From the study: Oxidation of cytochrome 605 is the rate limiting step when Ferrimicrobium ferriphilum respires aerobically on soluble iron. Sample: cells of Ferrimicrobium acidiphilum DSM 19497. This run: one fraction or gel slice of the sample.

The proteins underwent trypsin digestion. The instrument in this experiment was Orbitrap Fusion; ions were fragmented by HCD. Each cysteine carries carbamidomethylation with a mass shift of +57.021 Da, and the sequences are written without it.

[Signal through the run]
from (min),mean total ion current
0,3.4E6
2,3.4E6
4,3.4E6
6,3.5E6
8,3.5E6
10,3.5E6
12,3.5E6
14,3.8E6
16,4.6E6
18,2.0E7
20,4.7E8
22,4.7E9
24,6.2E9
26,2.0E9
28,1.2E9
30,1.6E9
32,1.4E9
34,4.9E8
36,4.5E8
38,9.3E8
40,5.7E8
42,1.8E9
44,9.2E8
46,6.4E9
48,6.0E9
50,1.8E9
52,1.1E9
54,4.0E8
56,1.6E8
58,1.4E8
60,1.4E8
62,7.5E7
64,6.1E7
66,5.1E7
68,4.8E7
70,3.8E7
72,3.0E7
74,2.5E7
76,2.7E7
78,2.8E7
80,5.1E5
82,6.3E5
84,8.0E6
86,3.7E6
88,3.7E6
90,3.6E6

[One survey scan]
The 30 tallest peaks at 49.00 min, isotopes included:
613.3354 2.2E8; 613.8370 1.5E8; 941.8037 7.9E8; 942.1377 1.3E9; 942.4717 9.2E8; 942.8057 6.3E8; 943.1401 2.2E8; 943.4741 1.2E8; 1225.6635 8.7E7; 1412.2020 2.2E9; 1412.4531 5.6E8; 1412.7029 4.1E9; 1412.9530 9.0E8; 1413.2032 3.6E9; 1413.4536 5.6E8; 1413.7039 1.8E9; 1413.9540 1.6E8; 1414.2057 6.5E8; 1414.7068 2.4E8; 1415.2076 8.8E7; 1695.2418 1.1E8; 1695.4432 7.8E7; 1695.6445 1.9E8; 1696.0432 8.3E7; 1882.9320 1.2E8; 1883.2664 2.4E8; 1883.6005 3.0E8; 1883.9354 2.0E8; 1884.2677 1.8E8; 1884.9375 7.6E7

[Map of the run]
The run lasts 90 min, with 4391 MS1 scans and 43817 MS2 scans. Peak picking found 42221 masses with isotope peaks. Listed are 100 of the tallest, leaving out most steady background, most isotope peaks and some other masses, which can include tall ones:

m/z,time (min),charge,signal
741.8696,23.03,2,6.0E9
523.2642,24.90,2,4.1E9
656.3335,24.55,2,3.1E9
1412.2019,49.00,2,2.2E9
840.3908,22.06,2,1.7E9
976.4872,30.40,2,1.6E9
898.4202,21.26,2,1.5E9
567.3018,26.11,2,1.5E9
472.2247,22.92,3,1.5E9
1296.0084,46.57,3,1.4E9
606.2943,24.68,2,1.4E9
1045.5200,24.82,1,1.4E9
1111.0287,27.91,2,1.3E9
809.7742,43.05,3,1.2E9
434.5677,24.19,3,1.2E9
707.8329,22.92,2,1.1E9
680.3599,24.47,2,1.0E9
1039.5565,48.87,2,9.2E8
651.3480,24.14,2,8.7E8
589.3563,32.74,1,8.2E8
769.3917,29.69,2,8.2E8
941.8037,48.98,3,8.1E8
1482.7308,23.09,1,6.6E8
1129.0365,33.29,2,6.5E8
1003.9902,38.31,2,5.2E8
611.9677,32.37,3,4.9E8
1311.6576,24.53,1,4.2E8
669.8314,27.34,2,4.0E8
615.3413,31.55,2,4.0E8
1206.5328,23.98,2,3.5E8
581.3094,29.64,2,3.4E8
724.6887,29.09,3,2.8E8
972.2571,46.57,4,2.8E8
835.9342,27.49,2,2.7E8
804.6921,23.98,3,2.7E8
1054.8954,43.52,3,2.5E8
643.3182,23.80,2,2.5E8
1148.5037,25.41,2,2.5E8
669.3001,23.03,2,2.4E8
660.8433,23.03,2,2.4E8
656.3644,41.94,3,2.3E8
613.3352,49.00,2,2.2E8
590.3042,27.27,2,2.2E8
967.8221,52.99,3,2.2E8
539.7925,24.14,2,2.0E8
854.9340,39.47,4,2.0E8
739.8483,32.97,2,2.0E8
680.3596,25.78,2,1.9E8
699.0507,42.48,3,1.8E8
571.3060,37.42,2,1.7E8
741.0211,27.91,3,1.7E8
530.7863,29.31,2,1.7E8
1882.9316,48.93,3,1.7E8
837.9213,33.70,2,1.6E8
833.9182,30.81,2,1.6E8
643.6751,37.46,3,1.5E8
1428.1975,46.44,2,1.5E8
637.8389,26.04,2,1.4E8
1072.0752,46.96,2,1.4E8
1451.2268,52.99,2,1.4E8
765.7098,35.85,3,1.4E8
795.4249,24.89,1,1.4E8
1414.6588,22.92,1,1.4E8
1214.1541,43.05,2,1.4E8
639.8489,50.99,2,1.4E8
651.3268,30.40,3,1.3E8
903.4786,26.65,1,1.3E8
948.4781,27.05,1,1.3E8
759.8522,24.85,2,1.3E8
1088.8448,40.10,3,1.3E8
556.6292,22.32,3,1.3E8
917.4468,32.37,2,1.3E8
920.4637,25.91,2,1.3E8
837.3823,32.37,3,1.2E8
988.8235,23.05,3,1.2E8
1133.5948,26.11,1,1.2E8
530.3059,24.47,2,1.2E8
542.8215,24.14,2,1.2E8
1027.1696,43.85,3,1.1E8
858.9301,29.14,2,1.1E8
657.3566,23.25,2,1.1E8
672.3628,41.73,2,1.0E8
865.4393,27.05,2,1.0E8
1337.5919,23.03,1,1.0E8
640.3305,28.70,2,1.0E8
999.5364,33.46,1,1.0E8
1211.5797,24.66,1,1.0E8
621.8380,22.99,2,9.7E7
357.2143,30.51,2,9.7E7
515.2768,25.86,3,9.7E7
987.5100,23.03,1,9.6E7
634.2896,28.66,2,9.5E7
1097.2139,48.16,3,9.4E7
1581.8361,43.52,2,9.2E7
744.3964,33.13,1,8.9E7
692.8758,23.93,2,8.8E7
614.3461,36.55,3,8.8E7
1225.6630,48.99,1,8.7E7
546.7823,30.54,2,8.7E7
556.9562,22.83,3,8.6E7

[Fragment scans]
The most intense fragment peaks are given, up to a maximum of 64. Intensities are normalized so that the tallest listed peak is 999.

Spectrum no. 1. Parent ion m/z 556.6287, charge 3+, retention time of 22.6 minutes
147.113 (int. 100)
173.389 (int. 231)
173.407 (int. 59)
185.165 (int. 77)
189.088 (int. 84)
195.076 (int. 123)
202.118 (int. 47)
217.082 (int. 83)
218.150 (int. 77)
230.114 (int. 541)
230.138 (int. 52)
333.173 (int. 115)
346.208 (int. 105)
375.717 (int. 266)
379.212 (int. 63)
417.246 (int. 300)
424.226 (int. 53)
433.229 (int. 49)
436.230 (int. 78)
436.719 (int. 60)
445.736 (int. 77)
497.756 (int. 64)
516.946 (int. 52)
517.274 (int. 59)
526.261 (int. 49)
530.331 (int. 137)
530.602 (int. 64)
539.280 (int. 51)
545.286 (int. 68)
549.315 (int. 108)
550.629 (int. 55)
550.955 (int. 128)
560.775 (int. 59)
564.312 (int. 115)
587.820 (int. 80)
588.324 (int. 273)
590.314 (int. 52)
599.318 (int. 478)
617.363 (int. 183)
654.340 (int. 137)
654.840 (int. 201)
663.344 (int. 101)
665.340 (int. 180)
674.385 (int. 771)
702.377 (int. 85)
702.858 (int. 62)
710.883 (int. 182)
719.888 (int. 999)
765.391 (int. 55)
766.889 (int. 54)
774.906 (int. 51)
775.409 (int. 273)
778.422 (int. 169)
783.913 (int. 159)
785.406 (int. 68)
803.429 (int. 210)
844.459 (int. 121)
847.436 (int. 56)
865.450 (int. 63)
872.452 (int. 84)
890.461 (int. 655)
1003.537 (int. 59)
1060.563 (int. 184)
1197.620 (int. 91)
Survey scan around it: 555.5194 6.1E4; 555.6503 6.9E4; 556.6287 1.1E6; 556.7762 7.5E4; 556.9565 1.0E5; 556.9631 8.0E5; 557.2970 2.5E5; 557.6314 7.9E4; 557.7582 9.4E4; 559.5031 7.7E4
Proposed sequence: TQIQHGISEGSLAQAK
Match confidence: firm
Protein: Serine/threonine phosphatase stp (stp2, A0A0D8FTE3)
Fragment annotation: 147.113 y1, 218.150 y2, 346.208 y3, 417.246 y4, 530.331 y5, 617.363 y6, 674.385 y7, 803.429 y8, 890.461 y9, 445.736 y9(2+), 1003.537 y10, 1060.563 y11, 1197.620 y12, 599.318 y12(2+), 663.344 y13(2+), 719.888 y14(2+), 783.913 y15(2+), 230.114 b2, 665.340 b6, 333.173 b6(2+), 778.422 b7, 865.450 b8, 433.229 b8(2+), 497.756 b9(2+), 526.261 b10(2+), 785.406 y8-H2O, 872.452 y9-H2O, 654.340 y13-H2O(2+), 654.840 y13-NH3(2+), 710.883 y14-H2O(2+), 774.906 y15-H2O(2+), 775.409 y15-NH3(2+), 590.314 b5-H2O, 847.436 b8-H2O, 424.226 b8-H2O(2+), 560.775 b11-H2O(2+), 202.118 a2, 550.629 precursor-H2O(3+), 550.955 precursor-NH3(3+), 189.088 int(SE-CO), 217.082 int(SE), 379.212 int(IQH), 436.230 int(IQHG)

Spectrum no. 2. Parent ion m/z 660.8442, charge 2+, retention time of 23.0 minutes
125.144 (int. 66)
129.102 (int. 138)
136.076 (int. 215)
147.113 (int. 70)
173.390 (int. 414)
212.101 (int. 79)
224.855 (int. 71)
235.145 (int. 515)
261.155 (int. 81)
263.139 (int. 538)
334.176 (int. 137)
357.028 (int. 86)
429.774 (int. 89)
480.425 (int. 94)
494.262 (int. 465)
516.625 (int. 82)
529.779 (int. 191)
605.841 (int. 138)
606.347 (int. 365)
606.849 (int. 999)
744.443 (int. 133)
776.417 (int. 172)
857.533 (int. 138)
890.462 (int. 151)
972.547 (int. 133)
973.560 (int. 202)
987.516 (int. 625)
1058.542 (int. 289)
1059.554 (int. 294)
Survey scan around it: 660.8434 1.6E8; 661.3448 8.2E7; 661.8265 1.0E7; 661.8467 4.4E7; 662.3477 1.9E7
Proposed sequence: VYAPNSTDVINK
Match confidence: firm
Protein: Uncharacterized protein (FEAC_09450, A0A0D8FVC6)
Fragment annotation: 147.113 y1, 261.155 y2, 776.417 y7, 890.462 y8, 987.516 y9, 494.262 y9(2+), 1058.542 y10, 529.779 y10(2+), 263.139 b2, 334.176 b3, 129.102 y1-H2O, 235.145 a2, 136.076 imm(Y), 1059.554 y10+i

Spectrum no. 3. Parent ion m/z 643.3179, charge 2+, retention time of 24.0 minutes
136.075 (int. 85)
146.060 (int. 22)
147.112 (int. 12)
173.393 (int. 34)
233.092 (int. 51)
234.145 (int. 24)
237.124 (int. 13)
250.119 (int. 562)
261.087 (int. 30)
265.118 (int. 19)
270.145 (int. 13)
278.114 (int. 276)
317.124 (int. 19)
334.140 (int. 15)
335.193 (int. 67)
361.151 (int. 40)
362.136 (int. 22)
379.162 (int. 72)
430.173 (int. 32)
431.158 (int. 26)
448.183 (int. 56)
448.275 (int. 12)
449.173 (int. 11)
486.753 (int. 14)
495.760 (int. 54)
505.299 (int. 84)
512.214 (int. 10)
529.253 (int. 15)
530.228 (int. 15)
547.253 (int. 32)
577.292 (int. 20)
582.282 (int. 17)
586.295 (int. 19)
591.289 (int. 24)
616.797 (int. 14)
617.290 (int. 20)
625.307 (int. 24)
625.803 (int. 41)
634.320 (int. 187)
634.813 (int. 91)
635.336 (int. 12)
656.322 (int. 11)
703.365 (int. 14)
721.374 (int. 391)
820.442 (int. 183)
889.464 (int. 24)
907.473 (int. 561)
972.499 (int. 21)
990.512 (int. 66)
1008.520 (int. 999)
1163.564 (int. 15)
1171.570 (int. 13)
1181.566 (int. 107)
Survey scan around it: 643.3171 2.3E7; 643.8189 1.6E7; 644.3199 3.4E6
Proposed sequence: NYTSVSEGLTSK
Match confidence: firm
Protein: Leucine-specific-binding protein (livK, A0A0D8FQH3)
Fragment annotation: 147.112 y1, 234.145 y2, 335.193 y3, 448.275 y4, 505.299 y5, 721.374 y7, 820.442 y8, 907.473 y9, 1008.520 y10, 586.295 y11(2+), 278.114 b2, 379.162 b3, 703.365 y7-H2O, 889.464 y9-H2O, 990.512 y10-H2O, 495.760 y10-H2O(2+), 577.292 y11-H2O(2+), 261.087 b2-NH3, 361.151 b3-H2O, 362.136 b3-NH3, 448.183 b4-H2O, 547.253 b5-H2O, 250.119 a2, 237.124 int(YT-CO), 265.118 int(YT), 136.075 imm(Y)

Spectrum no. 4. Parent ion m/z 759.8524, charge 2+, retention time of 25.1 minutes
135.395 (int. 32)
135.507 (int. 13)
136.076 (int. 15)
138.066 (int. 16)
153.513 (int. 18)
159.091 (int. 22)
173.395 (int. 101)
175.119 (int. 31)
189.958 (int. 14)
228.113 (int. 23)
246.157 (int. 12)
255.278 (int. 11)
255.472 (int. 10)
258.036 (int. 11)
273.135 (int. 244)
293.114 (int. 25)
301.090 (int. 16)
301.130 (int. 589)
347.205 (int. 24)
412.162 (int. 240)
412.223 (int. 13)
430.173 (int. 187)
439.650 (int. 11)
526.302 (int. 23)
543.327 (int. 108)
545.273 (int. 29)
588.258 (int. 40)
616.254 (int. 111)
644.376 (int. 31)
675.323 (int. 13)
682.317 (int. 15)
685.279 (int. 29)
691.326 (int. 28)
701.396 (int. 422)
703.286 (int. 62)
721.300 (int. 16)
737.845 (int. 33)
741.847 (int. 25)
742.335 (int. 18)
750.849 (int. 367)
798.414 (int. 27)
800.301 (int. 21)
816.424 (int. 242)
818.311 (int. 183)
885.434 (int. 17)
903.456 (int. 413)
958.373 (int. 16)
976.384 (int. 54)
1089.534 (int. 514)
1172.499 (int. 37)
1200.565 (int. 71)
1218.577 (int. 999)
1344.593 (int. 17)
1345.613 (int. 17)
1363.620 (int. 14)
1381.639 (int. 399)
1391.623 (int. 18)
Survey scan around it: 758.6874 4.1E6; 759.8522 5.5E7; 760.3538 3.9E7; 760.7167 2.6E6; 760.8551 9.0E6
Proposed sequence: HYEWSN[Deamidated]GTPVTAR
Match confidence: firm
Protein: Bacterial extracellular solute-binding protein (FEAC_09250, A0A0D8FVB3)
Fragment annotation: 175.119 y1, 246.157 y2, 347.205 y3, 543.327 y5, 644.376 y6, 701.396 y7, 816.424 y8, 903.456 y9, 1089.534 y10, 545.273 y10(2+), 1218.577 y11, 1381.639 y12, 691.326 y12(2+), 301.130 b2, 430.173 b3, 616.254 b4, 703.286 b5, 818.311 b6, 976.384 b8, 1172.499 b10, 1344.593 b12, 526.302 y5-NH3, 798.414 y8-H2O, 1200.565 y11-H2O, 1363.620 y12-H2O, 682.317 y12-H2O(2+), 412.162 b3-H2O, 685.279 b5-H2O, 800.301 b6-H2O, 958.373 b8-H2O, 273.135 a2, 588.258 a4, 750.849 precursor-H2O(2+), 293.114 int(YE), 136.076 imm(Y), 159.091 imm(W)

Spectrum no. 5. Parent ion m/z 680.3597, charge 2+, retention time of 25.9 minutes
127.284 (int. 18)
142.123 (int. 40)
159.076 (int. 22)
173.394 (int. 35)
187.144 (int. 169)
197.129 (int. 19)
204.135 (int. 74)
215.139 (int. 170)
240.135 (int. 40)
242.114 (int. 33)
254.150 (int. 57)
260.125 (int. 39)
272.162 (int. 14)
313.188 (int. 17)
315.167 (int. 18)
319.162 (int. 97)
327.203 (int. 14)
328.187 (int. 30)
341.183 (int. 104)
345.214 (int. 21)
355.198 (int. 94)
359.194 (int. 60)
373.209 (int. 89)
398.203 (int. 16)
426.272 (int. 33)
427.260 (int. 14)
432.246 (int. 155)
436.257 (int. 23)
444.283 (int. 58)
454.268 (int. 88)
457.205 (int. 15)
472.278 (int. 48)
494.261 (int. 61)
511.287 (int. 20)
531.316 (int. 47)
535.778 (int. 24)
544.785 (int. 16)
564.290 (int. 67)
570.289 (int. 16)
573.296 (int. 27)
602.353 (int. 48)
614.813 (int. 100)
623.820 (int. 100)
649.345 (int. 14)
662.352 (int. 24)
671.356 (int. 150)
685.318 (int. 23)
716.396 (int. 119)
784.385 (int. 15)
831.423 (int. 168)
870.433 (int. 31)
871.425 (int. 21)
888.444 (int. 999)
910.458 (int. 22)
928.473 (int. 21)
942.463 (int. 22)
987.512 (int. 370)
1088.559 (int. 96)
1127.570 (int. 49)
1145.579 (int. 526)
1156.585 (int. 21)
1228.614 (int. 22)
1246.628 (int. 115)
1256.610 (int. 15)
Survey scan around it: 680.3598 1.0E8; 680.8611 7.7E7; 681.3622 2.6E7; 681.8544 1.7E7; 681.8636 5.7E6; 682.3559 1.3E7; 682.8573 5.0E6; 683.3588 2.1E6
Proposed sequence: ITGTVGN[Deamidated]NAVLN[Deamidated]GK
Match confidence: good
Alternatives: ITGTVGNN[Deamidated]AVLN[Deamidated]GK, speculative
Positional isomers that this scan does not fully resolve.
Protein: Uncharacterized protein (FEAC_24950, A0A0D8FU75)
Fragment annotation for the first candidate: 204.135 y2, 319.162 y3, 432.246 y4, 531.316 y5, 602.353 y6, 716.396 y7, 831.423 y8, 888.444 y9, 987.512 y10, 494.261 y10(2+), 1088.559 y11, 544.785 y11(2+), 1145.579 y12, 573.296 y12(2+), 1246.628 y13, 623.820 y13(2+), 215.139 b2, 272.162 b3, 373.209 b4, 472.278 b5, 928.473 b10, 1156.585 b12, 871.425 y9-NH3, 535.778 y11-H2O(2+), 1127.570 y12-H2O, 564.290 y12-H2O(2+), 1228.614 y13-H2O, 614.813 y13-H2O(2+), 197.129 b2-H2O, 254.150 b3-H2O, 355.198 b4-H2O, 454.268 b5-H2O, 511.287 b6-H2O, 910.458 b10-H2O, 187.144 a2, 345.214 a4, 444.283 a5, 671.356 precursor-H2O(2+), 159.076 int(TG), 242.114 int(TGT-H2O), 260.125 int(TGT), 315.167 int(GTVG), 328.187 int(VLN[Deamidated]), 359.194 int(TGTV)

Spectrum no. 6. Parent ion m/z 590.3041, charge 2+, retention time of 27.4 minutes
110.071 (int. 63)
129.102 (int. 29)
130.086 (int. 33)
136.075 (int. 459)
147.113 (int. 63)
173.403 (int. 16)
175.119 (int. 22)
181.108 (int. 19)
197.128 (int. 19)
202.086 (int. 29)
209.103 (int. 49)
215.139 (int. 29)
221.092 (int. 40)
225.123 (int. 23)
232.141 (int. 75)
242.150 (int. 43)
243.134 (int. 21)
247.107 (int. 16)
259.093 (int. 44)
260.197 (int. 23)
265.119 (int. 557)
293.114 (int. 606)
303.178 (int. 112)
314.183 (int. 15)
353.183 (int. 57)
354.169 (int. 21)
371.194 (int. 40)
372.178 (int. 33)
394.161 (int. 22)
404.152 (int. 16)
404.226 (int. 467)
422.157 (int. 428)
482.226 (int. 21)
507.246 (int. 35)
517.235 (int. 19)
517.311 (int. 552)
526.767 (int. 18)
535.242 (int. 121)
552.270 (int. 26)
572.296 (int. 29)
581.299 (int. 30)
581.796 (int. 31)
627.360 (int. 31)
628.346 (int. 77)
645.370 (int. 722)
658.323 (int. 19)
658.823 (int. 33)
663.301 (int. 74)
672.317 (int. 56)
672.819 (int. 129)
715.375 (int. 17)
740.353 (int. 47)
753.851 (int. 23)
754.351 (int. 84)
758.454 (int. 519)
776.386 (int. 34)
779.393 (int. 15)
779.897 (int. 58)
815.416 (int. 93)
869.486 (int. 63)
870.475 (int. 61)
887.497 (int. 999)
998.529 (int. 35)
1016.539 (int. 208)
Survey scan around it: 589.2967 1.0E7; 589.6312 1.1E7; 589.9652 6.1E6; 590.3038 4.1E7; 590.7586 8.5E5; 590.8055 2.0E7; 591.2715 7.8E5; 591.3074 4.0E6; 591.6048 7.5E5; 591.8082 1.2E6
Proposed sequence: YEELQITAGR
Match confidence: firm
Protein: Keratin, type II cytoskeletal 1 (KRT1, P04264, Homo sapiens) (or a close relative), a common contaminant
Fragment annotation: 175.119 y1, 232.141 y2, 303.178 y3, 404.226 y4, 517.311 y5, 645.370 y6, 758.454 y7, 887.497 y8, 1016.539 y9, 293.114 b2, 422.157 b3, 535.242 b4, 663.301 b5, 776.386 b6, 627.360 y6-H2O, 628.346 y6-NH3, 314.183 y6-H2O(2+), 869.486 y8-H2O, 870.475 y8-NH3, 998.529 y9-H2O, 517.235 b4-H2O, 265.119 a2, 394.161 a3, 507.246 a4, 581.299 precursor-H2O(2+), 581.796 precursor-NH3(2+), 197.128 int(IT-H2O), 215.139 int(IT), 225.123 int(EL-H2O), 242.150 int(LQ), 243.134 int(EL), 259.093 int(EE), 353.183 int(ELQ-H2O), 354.169 int(EEL-H2O), 371.194 int(ELQ), 372.178 int(EEL), 136.075 imm(Y)

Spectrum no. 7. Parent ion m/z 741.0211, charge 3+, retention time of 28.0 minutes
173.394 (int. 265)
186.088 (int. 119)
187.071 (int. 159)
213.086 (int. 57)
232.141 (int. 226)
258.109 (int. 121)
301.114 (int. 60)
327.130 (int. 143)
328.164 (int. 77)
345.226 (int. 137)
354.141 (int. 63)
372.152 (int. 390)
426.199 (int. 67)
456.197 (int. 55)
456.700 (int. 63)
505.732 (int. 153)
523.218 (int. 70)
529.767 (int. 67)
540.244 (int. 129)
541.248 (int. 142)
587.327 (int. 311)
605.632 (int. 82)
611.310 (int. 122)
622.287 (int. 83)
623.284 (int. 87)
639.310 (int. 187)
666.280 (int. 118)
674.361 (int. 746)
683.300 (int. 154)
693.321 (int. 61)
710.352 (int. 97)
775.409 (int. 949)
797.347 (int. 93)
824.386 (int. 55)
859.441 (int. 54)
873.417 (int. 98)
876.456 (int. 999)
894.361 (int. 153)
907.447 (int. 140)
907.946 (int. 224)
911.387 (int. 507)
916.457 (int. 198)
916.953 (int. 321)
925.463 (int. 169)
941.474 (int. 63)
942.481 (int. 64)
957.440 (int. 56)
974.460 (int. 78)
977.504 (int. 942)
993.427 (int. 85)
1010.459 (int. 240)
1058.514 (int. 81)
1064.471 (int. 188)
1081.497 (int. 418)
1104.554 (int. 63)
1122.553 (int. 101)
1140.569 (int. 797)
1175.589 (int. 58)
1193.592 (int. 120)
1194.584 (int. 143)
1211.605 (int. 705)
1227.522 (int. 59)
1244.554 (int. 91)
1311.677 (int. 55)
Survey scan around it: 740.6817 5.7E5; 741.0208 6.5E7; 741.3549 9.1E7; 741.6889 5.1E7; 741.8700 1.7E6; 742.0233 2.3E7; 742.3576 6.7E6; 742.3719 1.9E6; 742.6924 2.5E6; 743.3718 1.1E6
Proposed sequence: ADANPDVNNVAYTTTSNQLGR
Match confidence: firm
Protein: cytochrome-c oxidase (ctaC2, A0A0D8FR91)
Fragment annotation: 232.141 y2, 345.226 y3, 587.327 y5, 674.361 y6, 775.409 y7, 876.456 y8, 977.504 y9, 1140.569 y10, 1211.605 y11, 925.463 y17(2+), 187.071 b2, 258.109 b3, 372.152 b4, 683.300 b7, 797.347 b8, 911.387 b9, 1010.459 b10, 1081.497 b11, 1244.554 b12, 1122.553 y10-H2O, 1193.592 y11-H2O, 1194.584 y11-NH3, 916.457 y17-H2O(2+), 916.953 y17-NH3(2+), 354.141 b4-H2O, 666.280 b7-NH3, 894.361 b9-NH3, 993.427 b10-NH3, 1064.471 b11-NH3, 1227.522 b12-NH3, 186.088 int(AN), 213.086 int(PD), 301.114 int(DAN), 327.130 int(NPD), 328.164 int(VNN), 426.199 int(NPDV), 540.244 int(PDVNN), 639.310 int(PDVNNV)

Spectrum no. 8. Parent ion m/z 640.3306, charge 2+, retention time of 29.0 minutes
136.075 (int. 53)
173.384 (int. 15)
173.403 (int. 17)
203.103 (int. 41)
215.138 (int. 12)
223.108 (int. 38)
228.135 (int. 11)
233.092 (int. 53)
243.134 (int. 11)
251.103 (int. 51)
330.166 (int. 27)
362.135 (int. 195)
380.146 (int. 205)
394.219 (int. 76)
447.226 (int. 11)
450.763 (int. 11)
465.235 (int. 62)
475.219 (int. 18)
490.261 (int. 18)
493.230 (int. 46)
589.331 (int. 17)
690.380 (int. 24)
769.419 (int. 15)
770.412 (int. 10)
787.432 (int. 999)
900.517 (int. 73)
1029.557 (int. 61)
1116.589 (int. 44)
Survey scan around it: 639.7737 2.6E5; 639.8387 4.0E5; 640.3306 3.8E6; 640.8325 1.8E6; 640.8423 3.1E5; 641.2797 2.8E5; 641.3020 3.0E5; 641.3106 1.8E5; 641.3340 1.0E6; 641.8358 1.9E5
Proposed sequence: YSEIPTVQ[Deamidated]SVR
Match confidence: good
Protein: Putative ABC transporter-binding protein (FEAC_27220, A0A0D8FQH5)
Fragment annotation: 490.261 y4, 589.331 y5, 690.380 y6, 787.432 y7, 394.219 y7(2+), 900.517 y8, 450.763 y8(2+), 1029.557 y9, 1116.589 y10, 251.103 b2, 380.146 b3, 493.230 b4, 769.419 y7-H2O, 770.412 y7-NH3, 233.092 b2-H2O, 362.135 b3-H2O, 475.219 b4-H2O, 223.108 a2, 465.235 a4, 215.138 int(EI-CO), 243.134 int(EI), 330.166 int(SEI), 136.075 imm(Y)

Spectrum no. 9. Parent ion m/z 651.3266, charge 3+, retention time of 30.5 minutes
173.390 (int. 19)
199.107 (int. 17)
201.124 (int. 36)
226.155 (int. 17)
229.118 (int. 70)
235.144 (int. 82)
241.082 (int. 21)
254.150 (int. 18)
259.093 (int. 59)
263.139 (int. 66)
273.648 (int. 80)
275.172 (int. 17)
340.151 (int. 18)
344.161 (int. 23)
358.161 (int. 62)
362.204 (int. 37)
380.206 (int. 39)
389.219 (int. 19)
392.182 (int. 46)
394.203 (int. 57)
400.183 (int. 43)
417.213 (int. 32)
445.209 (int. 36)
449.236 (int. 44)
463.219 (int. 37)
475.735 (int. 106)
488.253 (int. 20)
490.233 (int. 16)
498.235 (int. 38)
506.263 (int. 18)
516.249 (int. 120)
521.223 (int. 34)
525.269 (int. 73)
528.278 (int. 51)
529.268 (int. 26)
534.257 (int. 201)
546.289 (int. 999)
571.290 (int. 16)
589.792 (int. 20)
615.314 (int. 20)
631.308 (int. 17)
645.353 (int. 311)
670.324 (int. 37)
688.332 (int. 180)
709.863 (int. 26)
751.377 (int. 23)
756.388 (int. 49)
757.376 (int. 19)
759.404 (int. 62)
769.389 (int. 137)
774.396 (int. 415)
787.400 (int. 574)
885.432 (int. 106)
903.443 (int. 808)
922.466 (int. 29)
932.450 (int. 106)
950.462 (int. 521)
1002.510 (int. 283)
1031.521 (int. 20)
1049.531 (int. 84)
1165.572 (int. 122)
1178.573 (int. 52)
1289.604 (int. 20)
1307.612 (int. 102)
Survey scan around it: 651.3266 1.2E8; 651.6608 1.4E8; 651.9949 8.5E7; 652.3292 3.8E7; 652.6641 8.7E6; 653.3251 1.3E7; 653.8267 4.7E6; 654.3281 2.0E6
Proposed sequence: PTYTAPGVYVEEVPSSQK
Match confidence: firm
Protein: Phage tail sheath protein (FEAC_28460, A0A0D8FR14)
Fragment annotation: 275.172 y2, 362.204 y3, 449.236 y4, 546.289 y5, 273.648 y5(2+), 645.353 y6, 774.396 y7, 903.443 y8, 1002.510 y9, 1165.572 y10, 709.863 y13(2+), 199.107 b2, 463.219 b4, 534.257 b5, 631.308 b6, 688.332 b7, 787.400 b8, 950.462 b9, 1049.531 b10, 1178.573 b11, 1307.612 b12, 528.278 y5-H2O, 756.388 y7-H2O, 757.376 y7-NH3, 885.432 y8-H2O, 344.161 b3-H2O, 445.209 b4-H2O, 516.249 b5-H2O, 670.324 b7-H2O, 769.389 b8-H2O, 932.450 b9-H2O, 1031.521 b10-H2O, 1289.604 b12-H2O, 506.263 a5, 759.404 a8, 922.466 a9, 201.124 int(VE-CO), 229.118 int(VE), 235.144 int(VY-CO), 241.082 int(EE-H2O), 254.150 int(PGV), 259.093 int(EE), 263.139 int(VY), 340.151 int(VEE-H2O), 358.161 int(VEE), 392.182 int(YVE), 400.183 int(PSSQ), 417.213 int(PGVY), 521.223 int(YVEE)

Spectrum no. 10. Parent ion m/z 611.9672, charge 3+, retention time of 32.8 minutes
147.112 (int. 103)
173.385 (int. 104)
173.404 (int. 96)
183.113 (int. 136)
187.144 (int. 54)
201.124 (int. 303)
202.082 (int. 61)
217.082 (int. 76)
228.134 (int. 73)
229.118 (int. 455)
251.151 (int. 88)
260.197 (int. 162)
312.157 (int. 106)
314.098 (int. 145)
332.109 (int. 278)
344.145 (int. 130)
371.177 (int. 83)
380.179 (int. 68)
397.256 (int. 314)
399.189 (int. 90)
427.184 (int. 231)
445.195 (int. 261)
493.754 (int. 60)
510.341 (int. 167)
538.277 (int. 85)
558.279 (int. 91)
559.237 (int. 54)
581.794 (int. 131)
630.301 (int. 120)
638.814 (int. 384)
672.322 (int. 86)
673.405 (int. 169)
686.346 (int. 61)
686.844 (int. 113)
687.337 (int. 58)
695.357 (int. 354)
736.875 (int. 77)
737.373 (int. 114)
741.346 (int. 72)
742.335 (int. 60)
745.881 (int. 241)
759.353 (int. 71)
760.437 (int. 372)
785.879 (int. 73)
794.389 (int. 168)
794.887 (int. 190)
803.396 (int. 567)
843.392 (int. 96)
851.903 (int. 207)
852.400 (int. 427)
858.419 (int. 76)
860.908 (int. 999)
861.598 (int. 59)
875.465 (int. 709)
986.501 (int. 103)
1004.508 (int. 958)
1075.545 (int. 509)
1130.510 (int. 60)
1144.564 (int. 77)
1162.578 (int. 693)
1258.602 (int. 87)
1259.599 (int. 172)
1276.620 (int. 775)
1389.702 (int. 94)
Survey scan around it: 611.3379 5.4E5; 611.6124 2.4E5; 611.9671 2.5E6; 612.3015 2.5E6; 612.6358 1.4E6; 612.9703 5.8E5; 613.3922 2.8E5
Proposed sequence: IDDTLNSAEDSYLHLK
Match confidence: firm
Protein: Putative transcriptional regulator YvhJ (yvhJ, A0A0D8FXJ1)
Fragment annotation: 147.112 y1, 260.197 y2, 397.256 y3, 510.341 y4, 673.405 y5, 760.437 y6, 875.465 y7, 1004.508 y8, 1075.545 y9, 538.277 y9(2+), 1162.578 y10, 581.794 y10(2+), 1276.620 y11, 638.814 y11(2+), 1389.702 y12, 695.357 y12(2+), 745.881 y13(2+), 803.396 y14(2+), 860.908 y15(2+), 229.118 b2, 344.145 b3, 445.195 b4, 558.279 b5, 672.322 b6, 759.353 b7, 986.501 y8-H2O, 493.754 y8-H2O(2+), 1144.564 y10-H2O, 1258.602 y11-H2O, 1259.599 y11-NH3, 630.301 y11-NH3(2+), 686.346 y12-H2O(2+), 686.844 y12-NH3(2+), 736.875 y13-H2O(2+), 737.373 y13-NH3(2+), 794.389 y14-H2O(2+), 794.887 y14-NH3(2+), 851.903 y15-H2O(2+), 852.400 y15-NH3(2+), 427.184 b4-H2O, 741.346 b7-H2O, 742.335 b7-NH3, 201.124 a2, 202.082 int(NS), 217.082 int(DT), 228.134 int(LN), 251.151 int(LH), 314.098 int(DDT-H2O), 332.109 int(DDT)

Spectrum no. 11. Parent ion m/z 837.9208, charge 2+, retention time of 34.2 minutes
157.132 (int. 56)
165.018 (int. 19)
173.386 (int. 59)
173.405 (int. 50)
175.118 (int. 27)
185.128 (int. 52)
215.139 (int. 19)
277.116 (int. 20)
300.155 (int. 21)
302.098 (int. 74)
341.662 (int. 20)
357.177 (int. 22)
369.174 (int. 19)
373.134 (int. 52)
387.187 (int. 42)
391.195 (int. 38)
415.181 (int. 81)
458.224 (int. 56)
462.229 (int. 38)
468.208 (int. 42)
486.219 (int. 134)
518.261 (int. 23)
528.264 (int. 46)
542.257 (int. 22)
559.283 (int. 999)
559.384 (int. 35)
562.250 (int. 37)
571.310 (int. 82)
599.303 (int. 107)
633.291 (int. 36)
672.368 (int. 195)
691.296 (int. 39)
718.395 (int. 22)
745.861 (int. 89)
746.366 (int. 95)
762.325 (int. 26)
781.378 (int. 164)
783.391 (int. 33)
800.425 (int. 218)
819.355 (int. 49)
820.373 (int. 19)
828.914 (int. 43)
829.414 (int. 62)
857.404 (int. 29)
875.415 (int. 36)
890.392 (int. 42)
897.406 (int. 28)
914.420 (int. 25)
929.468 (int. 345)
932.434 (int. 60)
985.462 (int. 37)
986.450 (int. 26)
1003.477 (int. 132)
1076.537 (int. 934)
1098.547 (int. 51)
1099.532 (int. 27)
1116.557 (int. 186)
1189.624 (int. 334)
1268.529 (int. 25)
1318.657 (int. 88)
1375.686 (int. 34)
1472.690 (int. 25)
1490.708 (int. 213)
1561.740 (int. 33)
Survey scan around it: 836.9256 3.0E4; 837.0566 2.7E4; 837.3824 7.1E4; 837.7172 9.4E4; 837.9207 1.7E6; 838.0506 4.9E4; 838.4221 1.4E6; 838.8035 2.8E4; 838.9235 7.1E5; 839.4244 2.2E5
Proposed sequence: IAN[Deamidated]GEIFEQIPASER
Match confidence: firm
Protein: Lipoprotein LprG (FEAC_11590, A0A0D8FUR9)
Fragment annotation: 175.118 y1, 391.195 y3, 462.229 y4, 559.283 y5, 672.368 y6, 800.425 y7, 929.468 y8, 1076.537 y9, 1189.624 y10, 1318.657 y11, 1375.686 y12, 1490.708 y13, 745.861 y13(2+), 1561.740 y14, 781.378 y14(2+), 185.128 b2, 300.155 b3, 357.177 b4, 486.219 b5, 599.303 b6, 746.366 b7, 875.415 b8, 1003.477 b9, 1116.557 b10, 542.257 y5-NH3, 783.391 y7-NH3, 1472.690 y13-H2O, 468.208 b5-H2O, 857.404 b8-H2O, 985.462 b9-H2O, 986.450 b9-NH3, 1098.547 b10-H2O, 1099.532 b10-NH3, 157.132 a2, 458.224 a5, 571.310 a6, 828.914 precursor-H2O(2+), 829.414 precursor-NH3(2+), 277.116 int(FE), 302.098 int(N[Deamidated]GE), 373.134 int(AN[Deamidated]GE), 415.181 int(N[Deamidated]GEI), 518.261 int(IFEQ)

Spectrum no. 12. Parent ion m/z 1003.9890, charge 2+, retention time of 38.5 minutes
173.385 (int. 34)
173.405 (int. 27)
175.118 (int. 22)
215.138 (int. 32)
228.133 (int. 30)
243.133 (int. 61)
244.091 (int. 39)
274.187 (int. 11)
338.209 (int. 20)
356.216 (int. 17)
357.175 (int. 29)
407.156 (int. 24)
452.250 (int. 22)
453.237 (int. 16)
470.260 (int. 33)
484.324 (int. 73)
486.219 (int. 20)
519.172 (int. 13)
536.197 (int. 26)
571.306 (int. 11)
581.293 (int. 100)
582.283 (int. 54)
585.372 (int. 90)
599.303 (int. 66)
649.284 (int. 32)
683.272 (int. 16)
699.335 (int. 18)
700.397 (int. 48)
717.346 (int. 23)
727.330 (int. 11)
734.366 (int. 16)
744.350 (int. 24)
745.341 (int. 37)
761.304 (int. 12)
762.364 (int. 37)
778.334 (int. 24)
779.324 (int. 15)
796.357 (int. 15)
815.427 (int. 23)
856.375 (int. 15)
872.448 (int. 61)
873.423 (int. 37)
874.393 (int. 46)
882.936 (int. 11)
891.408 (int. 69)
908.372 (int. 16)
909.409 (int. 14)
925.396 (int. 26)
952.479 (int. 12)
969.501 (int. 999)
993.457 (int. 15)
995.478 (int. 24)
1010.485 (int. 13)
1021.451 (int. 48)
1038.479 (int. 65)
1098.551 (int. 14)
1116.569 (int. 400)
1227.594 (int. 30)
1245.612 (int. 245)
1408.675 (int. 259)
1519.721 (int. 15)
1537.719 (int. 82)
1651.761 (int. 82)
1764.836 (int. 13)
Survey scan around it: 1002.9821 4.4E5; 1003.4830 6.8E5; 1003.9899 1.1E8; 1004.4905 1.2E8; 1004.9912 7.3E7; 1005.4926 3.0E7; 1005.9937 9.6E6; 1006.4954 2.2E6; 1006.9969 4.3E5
Proposed sequence: ELLNEYEFPGDDTPIVR
Match confidence: firm
Protein: Elongation factor Tu (tuf, A0A0D8FWX0)
Fragment annotation: 175.118 y1, 274.187 y2, 484.324 y4, 585.372 y5, 700.397 y6, 815.427 y7, 872.448 y8, 969.501 y9, 1116.569 y10, 1245.612 y11, 1408.675 y12, 1537.719 y13, 1651.761 y14, 1764.836 y15, 243.133 b2, 356.216 b3, 470.260 b4, 599.303 b5, 762.364 b6, 891.408 b7, 1038.479 b8, 952.479 y9-NH3, 1098.551 y10-H2O, 1227.594 y11-H2O, 338.209 b3-H2O, 452.250 b4-H2O, 453.237 b4-NH3, 581.293 b5-H2O, 744.350 b6-H2O, 745.341 b6-NH3, 1021.451 b8-NH3, 215.138 a2, 571.306 a5, 1010.485 a8, 995.478 precursor-NH3(2+), 228.133 int(LN), 244.091 int(NE), 357.175 int(LNE), 407.156 int(NEY), 536.197 int(NEYE)

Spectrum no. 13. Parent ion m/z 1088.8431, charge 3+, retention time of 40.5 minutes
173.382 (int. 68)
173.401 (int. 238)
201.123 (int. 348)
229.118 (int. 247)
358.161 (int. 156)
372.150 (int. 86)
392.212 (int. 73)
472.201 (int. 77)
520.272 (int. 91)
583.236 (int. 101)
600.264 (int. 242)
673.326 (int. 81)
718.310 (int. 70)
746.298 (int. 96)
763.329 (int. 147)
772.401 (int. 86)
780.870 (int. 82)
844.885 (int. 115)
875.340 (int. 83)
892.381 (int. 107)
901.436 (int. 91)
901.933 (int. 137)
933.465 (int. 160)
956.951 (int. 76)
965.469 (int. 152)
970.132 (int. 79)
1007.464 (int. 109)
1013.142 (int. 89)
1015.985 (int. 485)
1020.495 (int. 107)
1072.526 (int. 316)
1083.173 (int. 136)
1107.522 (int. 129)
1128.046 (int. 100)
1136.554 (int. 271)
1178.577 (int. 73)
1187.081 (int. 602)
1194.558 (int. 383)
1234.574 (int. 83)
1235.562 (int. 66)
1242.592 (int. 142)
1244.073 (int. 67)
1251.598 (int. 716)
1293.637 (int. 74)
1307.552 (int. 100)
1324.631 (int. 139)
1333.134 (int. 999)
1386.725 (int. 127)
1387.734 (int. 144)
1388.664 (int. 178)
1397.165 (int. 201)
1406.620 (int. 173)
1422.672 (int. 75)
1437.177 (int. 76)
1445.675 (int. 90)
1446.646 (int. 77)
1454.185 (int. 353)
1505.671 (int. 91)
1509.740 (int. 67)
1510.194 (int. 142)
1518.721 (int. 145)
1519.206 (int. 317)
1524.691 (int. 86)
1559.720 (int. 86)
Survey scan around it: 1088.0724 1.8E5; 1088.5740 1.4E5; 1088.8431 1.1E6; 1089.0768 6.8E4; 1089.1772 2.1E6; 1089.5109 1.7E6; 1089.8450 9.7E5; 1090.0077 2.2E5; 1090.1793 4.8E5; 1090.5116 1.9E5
Proposed sequence: DIENQYETQITQIEHEVSSSGQEVQSSAK
Match confidence: firm
Protein: Keratin, type I cytoskeletal 9 (KRT9, P35527, Homo sapiens) (or a close relative), a common contaminant
Fragment annotation: 392.212 y4, 520.272 y5, 933.465 y9, 1020.495 y10, 1107.522 y11, 1194.558 y12, 1293.637 y13, 1422.672 y14, 1559.720 y15, 844.885 y16(2+), 901.436 y17(2+), 965.469 y18(2+), 1015.985 y19(2+), 1072.526 y20(2+), 1136.554 y21(2+), 1187.081 y22(2+), 1251.598 y23(2+), 1333.134 y24(2+), 1397.165 y25(2+), 1454.185 y26(2+), 1518.721 y27(2+), 229.118 b2, 358.161 b3, 472.201 b4, 600.264 b5, 763.329 b6, 892.381 b7, 1234.574 b10, 1437.177 b25(2+), 956.951 y18-NH3(2+), 1007.464 y19-NH3(2+), 1128.046 y21-NH3(2+), 1178.577 y22-NH3(2+), 1242.592 y23-H2O(2+), 1324.631 y24-NH3(2+), 1388.664 y25-NH3(2+), 1510.194 y27-NH3(2+), 583.236 b5-NH3, 746.298 b6-NH3, 875.340 b7-NH3, 1445.675 b12-H2O, 1446.646 b12-NH3, 201.123 a2, 1083.173 precursor-NH3(3+), 372.150 int(ENQ), 901.933 y17(2+)+i

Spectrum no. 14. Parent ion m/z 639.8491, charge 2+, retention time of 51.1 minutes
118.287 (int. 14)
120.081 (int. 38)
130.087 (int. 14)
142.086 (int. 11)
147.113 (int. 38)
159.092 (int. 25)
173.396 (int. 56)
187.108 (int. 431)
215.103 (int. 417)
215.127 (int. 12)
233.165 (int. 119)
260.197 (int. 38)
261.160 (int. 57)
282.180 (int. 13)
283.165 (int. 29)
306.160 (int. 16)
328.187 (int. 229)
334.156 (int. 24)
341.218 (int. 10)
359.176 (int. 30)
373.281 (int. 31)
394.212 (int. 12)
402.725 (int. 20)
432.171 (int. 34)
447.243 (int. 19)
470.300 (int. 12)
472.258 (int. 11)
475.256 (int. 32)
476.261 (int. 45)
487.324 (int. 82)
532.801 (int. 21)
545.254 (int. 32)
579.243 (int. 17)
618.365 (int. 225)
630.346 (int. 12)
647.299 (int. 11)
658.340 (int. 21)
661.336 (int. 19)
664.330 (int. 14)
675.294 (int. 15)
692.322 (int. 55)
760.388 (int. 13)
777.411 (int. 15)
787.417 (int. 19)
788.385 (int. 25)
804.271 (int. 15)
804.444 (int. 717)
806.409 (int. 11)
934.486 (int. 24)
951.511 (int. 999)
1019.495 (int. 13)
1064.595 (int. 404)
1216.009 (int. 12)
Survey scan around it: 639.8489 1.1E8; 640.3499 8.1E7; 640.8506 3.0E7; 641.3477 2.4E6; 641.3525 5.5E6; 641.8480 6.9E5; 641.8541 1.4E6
Proposed sequence: DVIFWMNLLK
Match confidence: firm
Protein: Periplasmic oligopeptide-binding protein (oppA, A0A0D8FXN5)
Fragment annotation: 147.113 y1, 260.197 y2, 373.281 y3, 487.324 y4, 618.365 y5, 804.444 y6, 402.725 y6(2+), 951.511 y7, 476.261 y7(2+), 1064.595 y8, 532.801 y8(2+), 215.103 b2, 328.187 b3, 475.256 b4, 661.336 b5, 1019.495 b8, 130.087 y1-NH3, 470.300 y4-NH3, 787.417 y6-NH3, 394.212 y6-NH3(2+), 934.486 y7-NH3, 187.108 a2, 233.165 int(IF-CO), 261.160 int(IF), 306.160 int(FW-CO), 334.156 int(FW), 341.218 int(NLL), 359.176 int(MNL), 432.171 int(WMN), 472.258 int(MNLL), 545.254 int(WMNL), 120.081 imm(F), 159.092 imm(W)

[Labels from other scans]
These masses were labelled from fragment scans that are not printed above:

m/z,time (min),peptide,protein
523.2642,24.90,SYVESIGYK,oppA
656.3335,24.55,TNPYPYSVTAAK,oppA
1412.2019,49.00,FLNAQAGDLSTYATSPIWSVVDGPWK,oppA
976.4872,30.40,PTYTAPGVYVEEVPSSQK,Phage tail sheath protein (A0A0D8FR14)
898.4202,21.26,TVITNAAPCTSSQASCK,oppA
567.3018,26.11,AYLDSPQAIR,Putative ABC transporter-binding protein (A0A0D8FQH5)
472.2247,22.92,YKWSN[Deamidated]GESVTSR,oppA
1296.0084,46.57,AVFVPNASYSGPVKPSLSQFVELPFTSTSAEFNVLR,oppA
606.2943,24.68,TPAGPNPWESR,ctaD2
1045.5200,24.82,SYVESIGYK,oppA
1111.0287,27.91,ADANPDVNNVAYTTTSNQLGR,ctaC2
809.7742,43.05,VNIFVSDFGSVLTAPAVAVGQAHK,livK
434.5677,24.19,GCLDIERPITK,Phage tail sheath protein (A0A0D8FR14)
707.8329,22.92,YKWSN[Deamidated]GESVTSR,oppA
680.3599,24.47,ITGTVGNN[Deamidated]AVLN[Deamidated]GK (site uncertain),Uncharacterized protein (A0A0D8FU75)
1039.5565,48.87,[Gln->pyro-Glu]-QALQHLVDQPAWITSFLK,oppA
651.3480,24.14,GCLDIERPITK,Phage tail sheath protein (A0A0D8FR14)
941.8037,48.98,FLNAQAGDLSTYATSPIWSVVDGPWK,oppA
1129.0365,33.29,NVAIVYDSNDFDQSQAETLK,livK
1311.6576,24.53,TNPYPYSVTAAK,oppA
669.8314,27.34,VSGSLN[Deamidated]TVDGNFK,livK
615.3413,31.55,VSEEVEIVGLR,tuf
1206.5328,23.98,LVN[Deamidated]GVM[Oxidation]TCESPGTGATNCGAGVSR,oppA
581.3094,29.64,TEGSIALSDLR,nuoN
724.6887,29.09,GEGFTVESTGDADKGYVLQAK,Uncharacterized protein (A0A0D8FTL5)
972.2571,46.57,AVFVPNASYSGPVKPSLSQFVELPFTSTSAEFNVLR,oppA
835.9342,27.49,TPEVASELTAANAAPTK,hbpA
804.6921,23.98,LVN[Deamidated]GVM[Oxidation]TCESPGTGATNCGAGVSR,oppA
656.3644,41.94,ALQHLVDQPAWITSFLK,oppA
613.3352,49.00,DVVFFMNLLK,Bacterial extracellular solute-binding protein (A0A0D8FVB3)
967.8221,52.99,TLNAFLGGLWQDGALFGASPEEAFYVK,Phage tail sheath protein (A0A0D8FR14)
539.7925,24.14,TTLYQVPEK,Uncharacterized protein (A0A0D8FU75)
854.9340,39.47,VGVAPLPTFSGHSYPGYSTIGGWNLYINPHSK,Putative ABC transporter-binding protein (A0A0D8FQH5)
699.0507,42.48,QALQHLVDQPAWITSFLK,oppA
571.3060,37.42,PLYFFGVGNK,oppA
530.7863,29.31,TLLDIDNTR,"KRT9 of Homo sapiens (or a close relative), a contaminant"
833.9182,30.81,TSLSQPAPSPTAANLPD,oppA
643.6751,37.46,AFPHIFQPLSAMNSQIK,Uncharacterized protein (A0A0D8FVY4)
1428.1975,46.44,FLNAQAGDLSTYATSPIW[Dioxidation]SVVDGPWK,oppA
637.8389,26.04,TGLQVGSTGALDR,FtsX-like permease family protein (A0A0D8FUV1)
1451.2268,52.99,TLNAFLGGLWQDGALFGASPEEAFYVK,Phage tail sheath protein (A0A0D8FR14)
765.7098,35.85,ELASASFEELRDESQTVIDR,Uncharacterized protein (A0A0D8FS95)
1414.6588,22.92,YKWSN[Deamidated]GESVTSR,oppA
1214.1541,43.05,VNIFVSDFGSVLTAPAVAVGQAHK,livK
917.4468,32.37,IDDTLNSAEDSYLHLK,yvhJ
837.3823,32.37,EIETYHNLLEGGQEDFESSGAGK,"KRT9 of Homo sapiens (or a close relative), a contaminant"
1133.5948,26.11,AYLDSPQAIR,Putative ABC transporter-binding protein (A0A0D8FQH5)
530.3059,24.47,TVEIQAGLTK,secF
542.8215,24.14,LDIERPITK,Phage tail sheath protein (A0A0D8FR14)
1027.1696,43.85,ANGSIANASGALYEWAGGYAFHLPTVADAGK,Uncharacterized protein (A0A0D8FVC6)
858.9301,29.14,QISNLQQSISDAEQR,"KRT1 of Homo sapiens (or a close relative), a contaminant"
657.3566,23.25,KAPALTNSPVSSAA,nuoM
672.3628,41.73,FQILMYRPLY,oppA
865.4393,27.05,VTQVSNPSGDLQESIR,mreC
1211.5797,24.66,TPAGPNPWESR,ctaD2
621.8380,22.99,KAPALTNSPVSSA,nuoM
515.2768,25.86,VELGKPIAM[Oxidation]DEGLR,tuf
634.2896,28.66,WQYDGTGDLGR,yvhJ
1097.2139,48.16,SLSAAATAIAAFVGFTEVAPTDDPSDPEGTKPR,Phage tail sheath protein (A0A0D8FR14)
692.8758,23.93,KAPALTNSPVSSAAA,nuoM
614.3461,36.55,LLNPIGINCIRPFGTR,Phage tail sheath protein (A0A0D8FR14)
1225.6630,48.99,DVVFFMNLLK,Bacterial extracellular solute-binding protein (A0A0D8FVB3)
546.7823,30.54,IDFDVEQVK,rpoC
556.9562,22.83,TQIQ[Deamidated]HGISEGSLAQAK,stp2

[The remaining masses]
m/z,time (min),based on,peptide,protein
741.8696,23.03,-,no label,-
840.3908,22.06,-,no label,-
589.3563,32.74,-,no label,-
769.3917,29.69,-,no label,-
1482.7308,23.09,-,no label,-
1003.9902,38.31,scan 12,ELLNEYEFPGDDTPIVR,tuf
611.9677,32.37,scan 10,IDDTLNSAEDSYLHLK,yvhJ
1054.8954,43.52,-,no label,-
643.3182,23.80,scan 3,NYTSVSEGLTSK,livK
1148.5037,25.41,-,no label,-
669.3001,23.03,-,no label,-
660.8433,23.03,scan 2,VYAPNSTDVINK,Uncharacterized protein (A0A0D8FVC6)
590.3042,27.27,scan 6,YEELQITAGR,"KRT1 of Homo sapiens (or a close relative), a contaminant"
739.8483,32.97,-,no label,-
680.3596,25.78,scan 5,ITGTVGN[Deamidated]NAVLN[Deamidated]GK (site uncertain),Uncharacterized protein (A0A0D8FU75)
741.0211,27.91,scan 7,ADANPDVNNVAYTTTSNQLGR,ctaC2
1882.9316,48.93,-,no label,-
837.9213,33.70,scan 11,IAN[Deamidated]GEIFEQIPASER,Lipoprotein LprG (A0A0D8FUR9)
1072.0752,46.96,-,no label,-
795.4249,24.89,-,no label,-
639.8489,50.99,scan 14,DVIFWMNLLK,oppA
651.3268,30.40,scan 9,PTYTAPGVYVEEVPSSQK,Phage tail sheath protein (A0A0D8FR14)
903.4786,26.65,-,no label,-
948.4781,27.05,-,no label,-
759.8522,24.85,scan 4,HYEWSN[Deamidated]GTPVTAR,Bacterial extracellular solute-binding protein (A0A0D8FVB3)
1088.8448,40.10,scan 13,DIENQYETQITQIEHEVSSSGQEVQSSAK,"KRT9 of Homo sapiens (or a close relative), a contaminant"
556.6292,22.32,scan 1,TQIQHGISEGSLAQAK,stp2
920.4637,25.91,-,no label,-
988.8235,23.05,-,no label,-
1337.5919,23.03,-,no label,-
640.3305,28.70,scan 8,YSEIPTVQ[Deamidated]SVR,Putative ABC transporter-binding protein (A0A0D8FQH5)
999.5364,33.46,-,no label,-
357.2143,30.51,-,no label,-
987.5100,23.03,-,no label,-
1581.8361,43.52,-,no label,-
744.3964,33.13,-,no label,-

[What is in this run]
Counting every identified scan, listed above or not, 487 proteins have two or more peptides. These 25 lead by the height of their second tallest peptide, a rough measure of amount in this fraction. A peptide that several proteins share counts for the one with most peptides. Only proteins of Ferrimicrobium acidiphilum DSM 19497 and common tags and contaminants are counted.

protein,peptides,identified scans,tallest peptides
"Periplasmic oligopeptide-binding protein (oppA, A0A0D8FXN5)",91,2757,4.1E9 3.1E9 2.2E9
"Phage tail sheath protein (FEAC_28460, A0A0D8FR14)",39,877,1.6E9 1.2E9 2.2E8
"Leucine-specific-binding protein (livK, A0A0D8FQH3)",30,367,1.2E9 6.5E8 4.0E8
"Elongation factor Tu (tuf, A0A0D8FWX0)",23,160,5.2E8 4.0E8 9.7E7
"Putative ABC transporter-binding protein (FEAC_27220, A0A0D8FQH5)",27,223,1.5E9 2.0E8 1.0E8
"Uncharacterized protein (FEAC_24950, A0A0D8FU75)",17,112,1.0E9 2.0E8 4.7E7
"Bacterial extracellular solute-binding protein (FEAC_09250, A0A0D8FVB3)",17,478,2.2E8 1.3E8 7.0E7
"Keratin, type I cytoskeletal 9 (KRT9, P35527, Homo sapiens), a common contaminant",10,70,1.7E8 1.3E8 1.2E8
"Uncharacterized protein (FEAC_09450, A0A0D8FVC6)",21,143,2.4E8 1.1E8 6.0E7
"Keratin, type II cytoskeletal 1 (KRT1, P04264, Homo sapiens), a common contaminant",10,75,2.2E8 1.1E8 5.9E7
"NADH-quinone oxidoreductase subunit M (nuoM, A0A0D8FWL1)",8,48,1.1E8 9.7E7 8.8E7
"Putative transcriptional regulator YvhJ (yvhJ, A0A0D8FXJ1)",11,68,4.9E8 9.5E7 3.0E7
"cytochrome-c oxidase (ctaC2, A0A0D8FR91)",9,113,1.3E9 7.8E7 5.0E7
"Uncharacterized protein (FEAC_18960, A0A0D8FVY4)",6,66,1.5E8 7.0E7 2.1E7
"30S ribosomal protein S1 (rpsA, A0A0D8FSJ1)",12,92,7.9E7 6.6E7 4.3E7
"SPBc2 prophage-derived glycosyltransferase SunS (sunS1, A0A0D8FWE2)",9,60,7.0E7 4.7E7 2.0E7
"DNA-directed RNA polymerase subunit beta (rpoB, A0A0D8FWV3)",16,60,8.5E7 4.5E7 3.6E7
"Acetoin:2,6-dichlorophenolindophenol oxidoreductase subunit alpha (acoA1, A0A0D8FWC0)",2,26,4.5E7 4.4E7
"DNA-directed RNA polymerase subunit alpha (rpoA, A0A0D8FWV2)",8,80,5.7E7 4.0E7 8.8E6
"DNA-directed RNA polymerase subunit beta' (rpoC, A0A0D8FX28)",17,73,8.7E7 3.8E7 4.5E6
"FtsX-like permease family protein (FEAC_14960, A0A0D8FUV1)",6,44,1.4E8 3.6E7 1.7E7
"T4-like virus tail tube protein gp19 (FEAC_09130, A0A0D8FVS7)",7,24,4.3E7 3.6E7 2.5E6
"Thioredoxin (trxA2, A0A0D8FT52)",9,99,5.7E7 3.5E7 8.9E6
"Protein translocase subunit SecA (secA, A0A0D8FVV7)",9,36,5.6E7 3.2E7 1.0E7
"Lipoprotein LprG (FEAC_11590, A0A0D8FUR9)",10,103,1.6E8 3.1E7 9.5E6